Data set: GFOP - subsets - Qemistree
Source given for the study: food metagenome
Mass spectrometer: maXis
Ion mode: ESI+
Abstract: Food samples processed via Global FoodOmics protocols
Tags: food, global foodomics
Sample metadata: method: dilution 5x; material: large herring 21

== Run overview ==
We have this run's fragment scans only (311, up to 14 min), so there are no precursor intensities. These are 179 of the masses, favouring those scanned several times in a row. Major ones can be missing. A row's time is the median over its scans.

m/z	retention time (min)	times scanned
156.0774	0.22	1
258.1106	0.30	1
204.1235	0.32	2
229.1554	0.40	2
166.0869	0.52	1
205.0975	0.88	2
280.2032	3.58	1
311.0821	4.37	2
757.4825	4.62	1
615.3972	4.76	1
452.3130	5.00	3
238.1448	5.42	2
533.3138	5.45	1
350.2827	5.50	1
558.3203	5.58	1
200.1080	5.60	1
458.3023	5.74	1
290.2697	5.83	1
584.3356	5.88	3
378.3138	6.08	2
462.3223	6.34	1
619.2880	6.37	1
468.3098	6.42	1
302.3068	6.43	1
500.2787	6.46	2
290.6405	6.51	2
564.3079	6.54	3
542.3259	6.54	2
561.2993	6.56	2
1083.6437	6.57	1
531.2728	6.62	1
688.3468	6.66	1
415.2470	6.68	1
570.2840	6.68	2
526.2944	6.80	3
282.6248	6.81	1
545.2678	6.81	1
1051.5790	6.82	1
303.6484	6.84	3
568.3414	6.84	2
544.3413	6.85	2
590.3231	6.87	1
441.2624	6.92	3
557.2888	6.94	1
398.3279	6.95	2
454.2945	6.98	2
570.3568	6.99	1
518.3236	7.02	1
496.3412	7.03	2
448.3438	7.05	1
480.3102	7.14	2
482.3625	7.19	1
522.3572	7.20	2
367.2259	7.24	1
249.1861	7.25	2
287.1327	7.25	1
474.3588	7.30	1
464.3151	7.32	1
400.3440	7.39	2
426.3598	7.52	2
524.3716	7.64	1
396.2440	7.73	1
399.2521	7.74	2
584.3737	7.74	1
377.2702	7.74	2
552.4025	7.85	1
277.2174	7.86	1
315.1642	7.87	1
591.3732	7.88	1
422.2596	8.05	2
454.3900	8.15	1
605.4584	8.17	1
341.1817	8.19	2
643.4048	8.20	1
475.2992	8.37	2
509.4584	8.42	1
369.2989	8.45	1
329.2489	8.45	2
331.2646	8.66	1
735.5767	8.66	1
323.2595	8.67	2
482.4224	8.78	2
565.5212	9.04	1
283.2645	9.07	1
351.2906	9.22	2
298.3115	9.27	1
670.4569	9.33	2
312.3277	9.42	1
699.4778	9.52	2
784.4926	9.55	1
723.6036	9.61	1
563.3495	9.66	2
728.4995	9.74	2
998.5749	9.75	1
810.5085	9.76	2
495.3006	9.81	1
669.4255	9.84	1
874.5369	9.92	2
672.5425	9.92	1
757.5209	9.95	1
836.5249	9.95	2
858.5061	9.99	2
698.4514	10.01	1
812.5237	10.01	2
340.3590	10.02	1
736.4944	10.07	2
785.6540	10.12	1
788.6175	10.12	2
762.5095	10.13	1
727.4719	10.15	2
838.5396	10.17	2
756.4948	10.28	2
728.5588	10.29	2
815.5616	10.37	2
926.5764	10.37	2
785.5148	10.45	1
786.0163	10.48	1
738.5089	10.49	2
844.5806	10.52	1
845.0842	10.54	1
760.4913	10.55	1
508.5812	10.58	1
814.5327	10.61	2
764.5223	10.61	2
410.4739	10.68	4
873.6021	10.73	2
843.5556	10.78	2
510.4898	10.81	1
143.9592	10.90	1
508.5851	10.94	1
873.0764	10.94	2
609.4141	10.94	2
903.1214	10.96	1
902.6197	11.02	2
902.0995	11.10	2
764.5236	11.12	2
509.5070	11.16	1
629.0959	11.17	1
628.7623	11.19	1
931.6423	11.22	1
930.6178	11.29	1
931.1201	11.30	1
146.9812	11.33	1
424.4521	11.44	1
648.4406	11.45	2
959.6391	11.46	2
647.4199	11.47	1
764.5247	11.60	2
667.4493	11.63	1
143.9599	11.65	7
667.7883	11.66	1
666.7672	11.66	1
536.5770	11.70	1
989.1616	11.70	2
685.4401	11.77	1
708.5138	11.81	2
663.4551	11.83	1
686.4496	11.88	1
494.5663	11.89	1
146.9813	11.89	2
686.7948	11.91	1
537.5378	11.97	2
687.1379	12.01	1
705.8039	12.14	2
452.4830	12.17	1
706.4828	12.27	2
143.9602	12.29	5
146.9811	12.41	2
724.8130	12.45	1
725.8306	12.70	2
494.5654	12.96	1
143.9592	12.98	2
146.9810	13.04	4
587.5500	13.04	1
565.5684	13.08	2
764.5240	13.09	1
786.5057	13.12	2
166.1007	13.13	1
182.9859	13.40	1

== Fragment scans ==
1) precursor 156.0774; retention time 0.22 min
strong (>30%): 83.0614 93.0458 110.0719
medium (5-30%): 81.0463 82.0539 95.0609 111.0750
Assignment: Neutral formula C6H9N3O2 ([M+H]+); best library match histidine, SMILES NC(Cc1cnc[nH]1)C(=O)O.
Assigned peaks:
  83.0614: C4H7N2+ from *Cc1cnc[nH]1
  93.0458: C5H5N2+ (CH5NO2 lost)
  95.0609: C5H7N2+ (CH3NO2 lost)
  110.0719: C5H8N3+ histidine immonium

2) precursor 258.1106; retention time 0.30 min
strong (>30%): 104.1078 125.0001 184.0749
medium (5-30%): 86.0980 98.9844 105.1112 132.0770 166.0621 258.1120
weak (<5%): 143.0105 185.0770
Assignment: Formula C8H21NO6P, ion [M]+. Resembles Glycero-3-phosphocholine (C[N+](C)(C)CCOP(=O)(O)OCC(O)CO) but not peak for peak; possibly an isomer.
Assigned peaks:
  98.9844: H4O4P+ (C8H17NO2 lost)
  104.1078: C5H14NO+ (C3H7O5P lost)
  125.0001: C2H6O4P+ (C6H15NO2 lost)
  184.0749: C5H15NO4P+ (C3H6O2 lost)
  258.1120: C8H21NO6P+ precursor

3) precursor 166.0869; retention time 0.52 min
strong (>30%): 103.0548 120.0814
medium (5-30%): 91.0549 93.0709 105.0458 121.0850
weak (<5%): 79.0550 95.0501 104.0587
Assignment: Level 2: Phenylalanine | C9H11NO2 | [M+H]+ | NC(Cc1ccccc1)C(=O)O Stereochemistry is not determined. Class: Carboxylic acids and derivatives.
Assigned peaks:
  79.0550: C6H7+ from *c1ccccc1
  91.0549: C7H7+ benzyl/tropylium
  93.0709: C7H9+ from *Cc1ccccc1
  95.0501: C6H7O+ (C3H5NO lost)
  103.0548: C8H7+ (CH5NO2 lost)
  120.0814: C8H10N+ phenylalanine immonium

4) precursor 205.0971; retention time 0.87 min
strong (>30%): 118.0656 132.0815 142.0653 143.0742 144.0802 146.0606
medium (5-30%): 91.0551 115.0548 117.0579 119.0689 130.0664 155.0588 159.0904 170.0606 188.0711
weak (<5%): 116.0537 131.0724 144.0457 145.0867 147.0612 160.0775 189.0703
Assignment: Tryptophan, C11H12N2O2, [M+H]+, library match (level 2). SMILES NC(Cc1c[nH]c2ccccc12)C(=O)O.
Assigned peaks:
  91.0551: C7H7+ (C4H6N2O2 lost)
  115.0548: C9H7+ (C2H6N2O2 lost)
  117.0579: C8H7N+•
  118.0656: C8H8N+ from *c1c[nH]c2ccccc12
  130.0664: C9H8N+ indolylmethyl (quinolinium)
  132.0815: C9H10N+ from *Cc1c[nH]c2ccccc12
  142.0653: C10H8N+ (CH5NO2 lost)
  143.0742: C10H9N+•
  146.0606: C9H8NO+ (C2H5NO lost)
  170.0606: C11H8NO+ (H2O + NH3 lost)
  188.0711: C11H10NO2+ (NH3 lost)

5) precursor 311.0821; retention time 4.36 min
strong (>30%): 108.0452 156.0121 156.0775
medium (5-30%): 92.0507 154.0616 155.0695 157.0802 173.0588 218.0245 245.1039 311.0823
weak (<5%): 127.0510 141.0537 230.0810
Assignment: [M+H]+ of C12H14N4O4S, probably Sulfadimethoxine, COc1cc(NS(=O)(=O)c2ccc(N)cc2)nc(OC)n1. (p = 0.79). Class: Benzene and substituted derivatives.
Structure candidates for C12H14N4O4S [M+H]+, most likely first:
  Sulfadimethoxine, COc1cc(NS(=O)(=O)c2ccc(N)cc2)nc(OC)n1: 0.79
  sulphamoprine, COc1cc(OC)nc(NS(=O)(=O)c2ccc(N)cc2)n1: 0.09
  Sulfadoxine, COc1ncnc(NS(=O)(=O)c2ccc(N)cc2)c1OC: 0.05
  something else: 0.07
Assigned peaks:
  92.0507: C6H6N+ from *c1ccc(N)cc1
  108.0452: C6H6NO+
  127.0510: C5H7N2O2+ (C7H8N2O2S lost)
  154.0616: C6H8N3O2+ from *Nc1cc(OC)nc(OC)n1
  156.0121: C6H6NO2S+ from *S(=O)(=O)c1ccc(N)cc1
  156.0775: C6H10N3O2+ from *Nc1cc(OC)nc(OC)n1
  218.0245: C6H8N3O4S+ from *S(=O)(=O)Nc1cc(OC)nc(OC)n1
  245.1039: C12H13N4O2+ (H2O2S lost)
  311.0823: C12H15N4O4S+ precursor

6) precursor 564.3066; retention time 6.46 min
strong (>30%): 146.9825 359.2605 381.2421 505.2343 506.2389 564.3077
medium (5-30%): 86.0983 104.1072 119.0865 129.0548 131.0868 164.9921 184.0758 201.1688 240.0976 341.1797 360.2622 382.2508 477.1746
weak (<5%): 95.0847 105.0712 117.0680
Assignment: Likely the lipid LPC 20:5 (C28H48NO7P, [M+Na]+). (p = 0.83).
Assigned peaks:
  104.1072: C5H14NO+
  105.0712: C8H9+
  119.0865: C9H11+
  129.0548: C6H9O3+
  131.0868: C10H11+
  146.9825: C2H5NaO4P+
  359.2605: C23H35O3+
  382.2508: C19H38NNaO3P+ (C9H10O4 lost)
  505.2343: C25H39NaO7P+ (C3H9N lost)
  564.3077: C28H48NNaO7P+ precursor

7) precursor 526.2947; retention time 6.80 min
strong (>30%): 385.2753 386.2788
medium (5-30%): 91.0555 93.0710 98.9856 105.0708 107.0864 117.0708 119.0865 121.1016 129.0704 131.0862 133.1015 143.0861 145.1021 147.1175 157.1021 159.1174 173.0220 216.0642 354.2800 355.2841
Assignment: LPE 22:6, C27H44NO7P, [M+H]+; lysophosphatidylethanolamine by its class-specific fragments. The chain is known only by its carbons and double bonds.
Assigned peaks:
  91.0555: C7H7+
  93.0710: C7H9+
  98.9856: H4O4P+
  105.0708: C8H9+
  107.0864: C8H11+
  117.0708: C9H9+
  119.0865: C9H11+
  121.1016: C9H13+
  129.0704: C10H9+
  131.0862: C10H11+
  133.1015: C10H13+
  143.0861: C11H11+
  145.1021: C11H13+
  147.1175: C11H15+
  157.1021: C12H13+
  159.1174: C12H15+
  173.0220: C3H10O6P+
  216.0642: C5H15NO6P+
  385.2753: C25H37O3+ (C2H8NO4P lost)

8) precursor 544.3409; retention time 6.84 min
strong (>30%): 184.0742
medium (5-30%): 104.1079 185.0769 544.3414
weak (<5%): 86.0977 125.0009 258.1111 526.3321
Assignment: Level 3: LPC 20:4 | C28H50NO7P | [M+H]+.
Assigned peaks:
  104.1079: C5H14NO+
  125.0009: C2H6O4P+
  184.0742: C5H15NO4P+
  526.3321: C28H49NO6P+ (H2O lost)
  544.3414: C28H51NO7P+ precursor

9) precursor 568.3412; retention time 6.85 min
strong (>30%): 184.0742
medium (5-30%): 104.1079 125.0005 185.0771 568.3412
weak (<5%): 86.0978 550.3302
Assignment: Level 3: LPC 22:6 | C30H50NO7P | [M+H]+.
Assigned peaks:
  86.0978: C5H12N+
  104.1079: C5H14NO+
  125.0005: C2H6O4P+
  184.0742: C5H15NO4P+
  568.3412: C30H51NO7P+ precursor

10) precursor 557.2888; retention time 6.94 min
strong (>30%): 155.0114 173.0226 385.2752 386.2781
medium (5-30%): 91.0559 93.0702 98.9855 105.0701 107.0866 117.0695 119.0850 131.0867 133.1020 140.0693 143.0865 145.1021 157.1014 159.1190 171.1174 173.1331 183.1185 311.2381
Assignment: Tentatively the lipid LPG 22:6 (C28H45O9P, [M+H]+). (p = 0.59).
Assigned peaks:
  93.0702: C7H9+
  98.9855: H4O4P+
  105.0701: C8H9+
  107.0866: C8H11+
  131.0867: C10H11+
  133.1020: C10H13+
  143.0865: C11H11+
  145.1021: C11H13+
  155.0114: C3H8O5P+
  157.1014: C12H13+
  171.1174: C13H15+
  173.0226: C3H10O6P+
  173.1331: C13H17+
  183.1185: C14H15+
  311.2381: C22H31O+

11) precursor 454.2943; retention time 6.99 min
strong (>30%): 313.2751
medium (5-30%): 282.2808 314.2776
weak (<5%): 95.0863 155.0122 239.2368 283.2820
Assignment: Level 3: LPE 16:0 | C21H44NO7P | [M+H]+.
Assigned peaks:
  282.2808: C18H36NO+ (C3H9O6P lost)
  313.2751: C19H37O3+ (C2H8NO4P lost)

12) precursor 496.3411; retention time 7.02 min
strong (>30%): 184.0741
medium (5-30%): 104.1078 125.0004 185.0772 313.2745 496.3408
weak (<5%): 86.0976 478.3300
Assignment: Lipid: LPC 16:0 (C24H50NO7P, [M+H]+). The spectrum gives chain length, not branching or attachment site.
Assigned peaks:
  104.1078: C5H14NO+
  125.0004: C2H6O4P+
  184.0741: C5H15NO4P+
  313.2745: C19H37O3+ (C5H14NO4P lost)
  478.3300: C24H49NO6P+ (H2O lost)
  496.3408: C24H51NO7P+ precursor

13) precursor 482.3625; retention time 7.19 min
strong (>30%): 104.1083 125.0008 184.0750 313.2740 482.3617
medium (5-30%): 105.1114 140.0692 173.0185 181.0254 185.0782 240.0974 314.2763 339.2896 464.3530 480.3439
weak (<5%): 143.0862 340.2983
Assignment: Likely the lipid LPC O-16:0 (C24H52NO6P, [M+H]+). (p = 0.74).
Assigned peaks:
  104.1083: C5H14NO+
  125.0008: C2H6O4P+
  143.0862: C11H11+
  184.0750: C5H15NO4P+
  464.3530: C24H51NO5P+ (H2O lost)
  482.3617: C24H53NO6P+ precursor

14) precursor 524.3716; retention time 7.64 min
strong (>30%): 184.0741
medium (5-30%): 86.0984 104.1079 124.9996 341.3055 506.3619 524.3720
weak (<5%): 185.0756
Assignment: Fragments are those of a lysophosphatidylcholine. Mass fits LPC 18:0, C26H54NO7P, as [M+H]+. Branching and the place of the chain on the backbone are not determined.
Assigned peaks:
  104.1079: C5H14NO+
  124.9996: C2H6O4P+
  184.0741: C5H15NO4P+
  506.3619: C26H53NO6P+ (H2O lost)
  524.3720: C26H55NO7P+ precursor

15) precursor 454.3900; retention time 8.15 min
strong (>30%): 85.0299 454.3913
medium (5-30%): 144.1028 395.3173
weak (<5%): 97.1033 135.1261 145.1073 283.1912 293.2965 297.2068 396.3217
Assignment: Lipid: CAR 20:1 (C27H51NO4, [M+H]+).
Assigned peaks:
  85.0299: C4H5O2+
  144.1028: C7H14NO2+
  283.1912: C16H27O4+ (C11H25N lost)
  297.2068: C17H29O4+ (C10H23N lost)
  395.3173: C24H43O4+ (C3H9N lost)
  454.3913: C27H52NO4+ precursor

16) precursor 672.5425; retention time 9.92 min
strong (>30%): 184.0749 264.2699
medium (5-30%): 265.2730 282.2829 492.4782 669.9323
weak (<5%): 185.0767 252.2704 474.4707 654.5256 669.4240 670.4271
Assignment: hexosylceramide; HexCer 18:1;O2/14:0; C38H73NO8; [M+H]+.
Assigned peaks:
  252.2704: C17H34N+
  264.2699: C18H34N+
  474.4707: C32H60NO+ (C6H14O7 lost)

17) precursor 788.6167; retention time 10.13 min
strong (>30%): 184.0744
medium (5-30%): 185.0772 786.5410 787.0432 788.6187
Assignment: PC 36:1, C44H86NO8P, [M+H]+; phosphatidylcholine by its class-specific fragments.
Assigned peaks:
  184.0744: C5H15NO4P+
  788.6187: C44H87NO8P+ precursor

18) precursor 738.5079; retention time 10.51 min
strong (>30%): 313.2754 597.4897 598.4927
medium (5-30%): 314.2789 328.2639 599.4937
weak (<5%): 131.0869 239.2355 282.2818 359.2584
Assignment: phosphatidylethanolamine; PE 36:5; C41H72NO8P; [M+H]+.
Assigned peaks:
  313.2754: C19H37O3+

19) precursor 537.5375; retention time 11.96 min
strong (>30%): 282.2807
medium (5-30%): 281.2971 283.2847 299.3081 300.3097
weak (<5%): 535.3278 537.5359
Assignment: Tentatively N-[2-(hexadecanoylamino)ethyl]hexadecanamide, CCCCCCCCCCCCCCCC(=O)NCCNC(=O)CCCCCCCCCCCCCCC or a related isomer (C34H68N2O2, [M+H]+). (p = 0.68).
Assigned peaks:
  281.2971: C18H37N2+
  282.2807: C18H36NO+
  299.3081: C18H39N2O+
  537.5359: C34H69N2O2+ precursor

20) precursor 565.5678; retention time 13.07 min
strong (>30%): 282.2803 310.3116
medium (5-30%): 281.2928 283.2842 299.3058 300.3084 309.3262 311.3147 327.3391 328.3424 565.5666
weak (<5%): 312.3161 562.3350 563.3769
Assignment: Likely N-[2-(hexadecanoylamino)ethyl]octadecanamide, CCCCCCCCCCCCCCCCCC(=O)NCCNC(=O)CCCCCCCCCCCCCCC or a close isomer (C36H72N2O2, [M+H]+). (p = 0.73). Class: Fatty Acyls. A better scan would help confirm this.
Assigned peaks:
  282.2803: C18H36NO+
  310.3116: C20H40NO+
  327.3391: C20H43N2O+
  565.5666: C36H73N2O2+ precursor

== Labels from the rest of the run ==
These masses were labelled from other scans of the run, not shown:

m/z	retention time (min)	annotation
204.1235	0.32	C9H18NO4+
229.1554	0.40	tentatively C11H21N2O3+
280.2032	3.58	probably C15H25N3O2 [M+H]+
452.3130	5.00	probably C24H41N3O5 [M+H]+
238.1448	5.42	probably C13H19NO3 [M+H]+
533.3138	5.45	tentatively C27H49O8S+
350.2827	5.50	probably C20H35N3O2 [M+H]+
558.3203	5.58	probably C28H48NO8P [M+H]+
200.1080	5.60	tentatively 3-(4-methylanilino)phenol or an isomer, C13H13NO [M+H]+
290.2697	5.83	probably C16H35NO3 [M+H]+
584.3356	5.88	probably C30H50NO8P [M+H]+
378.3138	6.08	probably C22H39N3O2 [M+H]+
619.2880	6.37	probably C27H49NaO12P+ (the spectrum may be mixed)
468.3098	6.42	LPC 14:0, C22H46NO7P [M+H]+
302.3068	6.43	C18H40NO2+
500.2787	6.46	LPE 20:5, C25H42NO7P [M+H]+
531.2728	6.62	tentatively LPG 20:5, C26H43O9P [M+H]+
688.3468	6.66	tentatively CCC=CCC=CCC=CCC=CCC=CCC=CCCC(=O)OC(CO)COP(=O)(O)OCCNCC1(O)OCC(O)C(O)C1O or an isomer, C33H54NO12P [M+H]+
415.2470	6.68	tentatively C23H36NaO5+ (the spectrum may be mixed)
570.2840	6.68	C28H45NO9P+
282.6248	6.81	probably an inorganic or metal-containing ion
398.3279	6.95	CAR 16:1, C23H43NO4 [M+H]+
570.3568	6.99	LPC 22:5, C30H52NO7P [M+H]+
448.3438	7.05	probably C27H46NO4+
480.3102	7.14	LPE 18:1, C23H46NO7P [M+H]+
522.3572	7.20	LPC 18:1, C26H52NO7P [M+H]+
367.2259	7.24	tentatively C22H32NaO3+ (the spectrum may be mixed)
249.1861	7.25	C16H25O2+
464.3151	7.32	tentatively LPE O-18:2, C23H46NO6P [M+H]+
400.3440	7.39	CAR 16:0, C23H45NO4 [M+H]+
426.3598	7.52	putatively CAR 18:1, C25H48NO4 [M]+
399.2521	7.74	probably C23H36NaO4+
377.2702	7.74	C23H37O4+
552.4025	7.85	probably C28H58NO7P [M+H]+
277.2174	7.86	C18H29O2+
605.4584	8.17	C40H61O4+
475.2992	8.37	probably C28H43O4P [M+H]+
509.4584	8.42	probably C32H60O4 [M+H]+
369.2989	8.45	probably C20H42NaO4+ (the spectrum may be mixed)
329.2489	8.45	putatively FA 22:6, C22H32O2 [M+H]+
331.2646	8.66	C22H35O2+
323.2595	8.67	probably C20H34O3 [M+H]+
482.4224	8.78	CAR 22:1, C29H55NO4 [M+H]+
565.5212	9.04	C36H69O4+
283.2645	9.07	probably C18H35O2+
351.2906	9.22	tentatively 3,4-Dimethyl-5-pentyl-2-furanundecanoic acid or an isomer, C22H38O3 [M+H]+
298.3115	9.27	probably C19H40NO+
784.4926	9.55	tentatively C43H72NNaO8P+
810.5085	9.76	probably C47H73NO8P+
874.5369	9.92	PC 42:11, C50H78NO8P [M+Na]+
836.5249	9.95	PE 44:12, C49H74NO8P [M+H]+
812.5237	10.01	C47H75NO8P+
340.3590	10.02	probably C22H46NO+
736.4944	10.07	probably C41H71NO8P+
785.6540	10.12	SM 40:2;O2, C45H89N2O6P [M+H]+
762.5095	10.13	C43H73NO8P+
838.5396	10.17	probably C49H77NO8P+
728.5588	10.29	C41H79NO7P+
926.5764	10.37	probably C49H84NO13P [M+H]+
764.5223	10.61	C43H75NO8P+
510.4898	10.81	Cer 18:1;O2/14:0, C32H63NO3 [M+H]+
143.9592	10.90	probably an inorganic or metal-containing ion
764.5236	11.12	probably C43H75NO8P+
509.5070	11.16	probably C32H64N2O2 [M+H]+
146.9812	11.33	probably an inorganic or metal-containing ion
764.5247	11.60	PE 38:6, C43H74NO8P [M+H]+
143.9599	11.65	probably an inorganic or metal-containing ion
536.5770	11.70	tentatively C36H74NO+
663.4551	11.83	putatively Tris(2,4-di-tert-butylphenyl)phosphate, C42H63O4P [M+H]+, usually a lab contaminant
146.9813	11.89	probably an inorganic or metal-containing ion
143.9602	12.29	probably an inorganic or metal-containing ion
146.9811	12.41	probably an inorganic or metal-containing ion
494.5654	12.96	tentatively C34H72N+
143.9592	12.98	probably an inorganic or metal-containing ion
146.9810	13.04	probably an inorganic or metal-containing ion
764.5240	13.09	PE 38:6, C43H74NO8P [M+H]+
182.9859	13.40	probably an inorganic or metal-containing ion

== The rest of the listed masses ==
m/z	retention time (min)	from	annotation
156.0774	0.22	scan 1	putatively histidine, C6H9N3O2 [M+H]+
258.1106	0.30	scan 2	tentatively Glycero-3-phosphocholine or an isomer, C8H21NO6P [M]+
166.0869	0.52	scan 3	putatively Phenylalanine, C9H11NO2 [M+H]+
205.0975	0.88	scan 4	putatively Tryptophan, C11H12N2O2 [M+H]+
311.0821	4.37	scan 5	likely Sulfadimethoxine, C12H14N4O4S [M+H]+, often an added standard
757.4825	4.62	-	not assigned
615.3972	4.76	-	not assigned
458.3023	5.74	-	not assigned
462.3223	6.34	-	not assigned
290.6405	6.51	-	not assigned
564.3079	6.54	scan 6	likely LPC 20:5, C28H48NO7P [M+Na]+
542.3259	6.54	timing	probably [M+H]+ of the molecule that gives 564.3079 (likely LPC 20:5)
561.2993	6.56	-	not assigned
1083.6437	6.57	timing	probably [2M+H]+ of the molecule that gives 564.3079 (likely LPC 20:5)
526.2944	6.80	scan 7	LPE 22:6, C27H44NO7P [M+H]+
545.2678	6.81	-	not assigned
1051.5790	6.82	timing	probably [2M+H]+ of the molecule that gives 526.2944 (LPE 22:6)
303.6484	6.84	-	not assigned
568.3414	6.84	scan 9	LPC 22:6, C30H50NO7P [M+H]+
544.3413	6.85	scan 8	LPC 20:4, C28H50NO7P [M+H]+
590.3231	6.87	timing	probably [M+Na]+ of the molecule that gives 568.3414 (LPC 22:6)
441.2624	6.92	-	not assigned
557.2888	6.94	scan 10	tentatively LPG 22:6, C28H45O9P [M+H]+
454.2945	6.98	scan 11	LPE 16:0, C21H44NO7P [M+H]+
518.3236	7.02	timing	probably [M+Na]+ of the molecule that gives 496.3412 (LPC 16:0)
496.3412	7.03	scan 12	LPC 16:0, C24H50NO7P [M+H]+
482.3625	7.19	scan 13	likely LPC O-16:0, C24H52NO6P [M+H]+
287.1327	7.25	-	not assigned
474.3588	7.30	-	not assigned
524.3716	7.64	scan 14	LPC 18:0, C26H54NO7P [M+H]+
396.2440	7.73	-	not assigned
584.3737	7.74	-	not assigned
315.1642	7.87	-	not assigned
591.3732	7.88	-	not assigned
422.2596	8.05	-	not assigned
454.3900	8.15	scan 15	CAR 20:1, C27H51NO4 [M+H]+
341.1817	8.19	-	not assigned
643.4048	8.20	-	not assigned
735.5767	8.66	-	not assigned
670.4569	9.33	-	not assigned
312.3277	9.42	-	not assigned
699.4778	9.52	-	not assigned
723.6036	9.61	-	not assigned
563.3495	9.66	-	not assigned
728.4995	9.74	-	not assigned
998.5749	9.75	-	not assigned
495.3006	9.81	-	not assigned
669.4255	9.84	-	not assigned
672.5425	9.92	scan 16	HexCer 18:1;O2/14:0, C38H73NO8 [M+H]+
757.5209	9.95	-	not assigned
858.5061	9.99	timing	probably [M+Na]+ of the molecule that gives 836.5249 (PE 44:12)
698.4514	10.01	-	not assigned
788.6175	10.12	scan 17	PC 36:1, C44H86NO8P [M+H]+
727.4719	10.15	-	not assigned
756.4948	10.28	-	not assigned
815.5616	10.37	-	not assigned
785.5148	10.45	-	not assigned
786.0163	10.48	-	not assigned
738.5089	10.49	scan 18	PE 36:5, C41H72NO8P [M+H]+
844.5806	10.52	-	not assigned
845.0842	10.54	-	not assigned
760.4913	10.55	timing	probably [M+Na]+ of the molecule that gives 738.5089 (PE 36:5)
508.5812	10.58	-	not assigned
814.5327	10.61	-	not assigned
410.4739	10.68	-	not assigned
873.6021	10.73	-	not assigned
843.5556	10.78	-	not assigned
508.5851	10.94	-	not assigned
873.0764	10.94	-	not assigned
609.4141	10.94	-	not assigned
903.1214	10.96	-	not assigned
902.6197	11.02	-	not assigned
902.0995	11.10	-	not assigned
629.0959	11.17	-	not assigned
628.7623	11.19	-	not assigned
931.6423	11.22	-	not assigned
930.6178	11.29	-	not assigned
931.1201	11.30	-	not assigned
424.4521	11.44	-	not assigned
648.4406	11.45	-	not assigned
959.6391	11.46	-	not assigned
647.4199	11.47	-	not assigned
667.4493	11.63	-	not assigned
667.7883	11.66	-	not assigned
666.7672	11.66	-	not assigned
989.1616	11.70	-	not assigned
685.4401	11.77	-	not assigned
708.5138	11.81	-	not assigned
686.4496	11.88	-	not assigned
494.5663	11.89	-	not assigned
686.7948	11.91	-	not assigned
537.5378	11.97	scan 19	tentatively N-[2-(hexadecanoylamino)ethyl]hexadecanamide or an isomer, C34H68N2O2 [M+H]+, usually a lab contaminant
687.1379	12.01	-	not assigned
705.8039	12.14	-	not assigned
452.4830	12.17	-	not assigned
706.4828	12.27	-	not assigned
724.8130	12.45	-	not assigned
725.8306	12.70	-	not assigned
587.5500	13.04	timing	probably [M+Na]+ of the molecule that gives 565.5684 (likely N-[2-(hexadecanoylamino)ethyl]octadecanamide or an isomer), usually a lab contaminant
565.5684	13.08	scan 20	likely N-[2-(hexadecanoylamino)ethyl]octadecanamide or an isomer, C36H72N2O2 [M+H]+, usually a lab contaminant
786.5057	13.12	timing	probably [M+Na]+ of the molecule that gives 764.5240 (PE 38:6)
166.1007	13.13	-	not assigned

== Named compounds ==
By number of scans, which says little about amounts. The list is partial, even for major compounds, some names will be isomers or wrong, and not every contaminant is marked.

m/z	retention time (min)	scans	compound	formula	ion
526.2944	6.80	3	LPE 22:6	C27H44NO7P	[M+H]+
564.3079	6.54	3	likely LPC 20:5	C28H48NO7P	[M+Na]+
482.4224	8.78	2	CAR 22:1	C29H55NO4	[M+H]+
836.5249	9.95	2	PE 44:12	C49H74NO8P	[M+H]+
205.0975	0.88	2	putatively Tryptophan	C11H12N2O2	[M+H]+
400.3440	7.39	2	CAR 16:0	C23H45NO4	[M+H]+
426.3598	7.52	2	putatively CAR 18:1	C25H48NO4	[M]+
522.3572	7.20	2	LPC 18:1	C26H52NO7P	[M+H]+
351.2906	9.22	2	tentatively 3,4-Dimethyl-5-pentyl-2-furanundecanoic acid or an isomer	C22H38O3	[M+H]+
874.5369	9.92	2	PC 42:11	C50H78NO8P	[M+Na]+
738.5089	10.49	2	PE 36:5	C41H72NO8P	[M+H]+
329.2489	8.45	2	putatively FA 22:6	C22H32O2	[M+H]+
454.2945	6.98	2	LPE 16:0	C21H44NO7P	[M+H]+
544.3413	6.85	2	LPC 20:4	C28H50NO7P	[M+H]+
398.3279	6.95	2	CAR 16:1	C23H43NO4	[M+H]+
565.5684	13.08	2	likely N-[2-(hexadecanoylamino)ethyl]octadecanamide or an isomer, usually a lab contaminant	C36H72N2O2	[M+H]+
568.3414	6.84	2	LPC 22:6	C30H50NO7P	[M+H]+
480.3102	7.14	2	LPE 18:1	C23H46NO7P	[M+H]+
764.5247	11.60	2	PE 38:6	C43H74NO8P	[M+H]+
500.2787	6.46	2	LPE 20:5	C25H42NO7P	[M+H]+
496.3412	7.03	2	LPC 16:0	C24H50NO7P	[M+H]+
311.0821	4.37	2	likely Sulfadimethoxine, often an added standard	C12H14N4O4S	[M+H]+
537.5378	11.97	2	tentatively N-[2-(hexadecanoylamino)ethyl]hexadecanamide or an isomer, usually a lab contaminant	C34H68N2O2	[M+H]+
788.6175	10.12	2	PC 36:1	C44H86NO8P	[M+H]+
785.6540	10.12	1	SM 40:2;O2	C45H89N2O6P	[M+H]+
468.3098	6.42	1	LPC 14:0	C22H46NO7P	[M+H]+
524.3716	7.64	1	LPC 18:0	C26H54NO7P	[M+H]+
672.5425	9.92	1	HexCer 18:1;O2/14:0	C38H73NO8	[M+H]+
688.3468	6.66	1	tentatively CCC=CCC=CCC=CCC=CCC=CCC=CCCC(=O)OC(CO)COP(=O)(O)OCCNCC1(O)OCC(O)C(O)C1O or an isomer	C33H54NO12P	[M+H]+
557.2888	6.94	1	tentatively LPG 22:6	C28H45O9P	[M+H]+
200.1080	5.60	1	tentatively 3-(4-methylanilino)phenol or an isomer	C13H13NO	[M+H]+
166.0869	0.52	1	putatively Phenylalanine	C9H11NO2	[M+H]+
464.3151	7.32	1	tentatively LPE O-18:2	C23H46NO6P	[M+H]+
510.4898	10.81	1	Cer 18:1;O2/14:0	C32H63NO3	[M+H]+
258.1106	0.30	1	tentatively Glycero-3-phosphocholine or an isomer	C8H21NO6P	[M]+
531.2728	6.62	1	tentatively LPG 20:5	C26H43O9P	[M+H]+
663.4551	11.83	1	putatively Tris(2,4-di-tert-butylphenyl)phosphate, usually a lab contaminant	C42H63O4P	[M+H]+
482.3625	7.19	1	likely LPC O-16:0	C24H52NO6P	[M+H]+
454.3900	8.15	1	CAR 20:1	C27H51NO4	[M+H]+
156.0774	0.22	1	putatively histidine	C6H9N3O2	[M+H]+
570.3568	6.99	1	LPC 22:5	C30H52NO7P	[M+H]+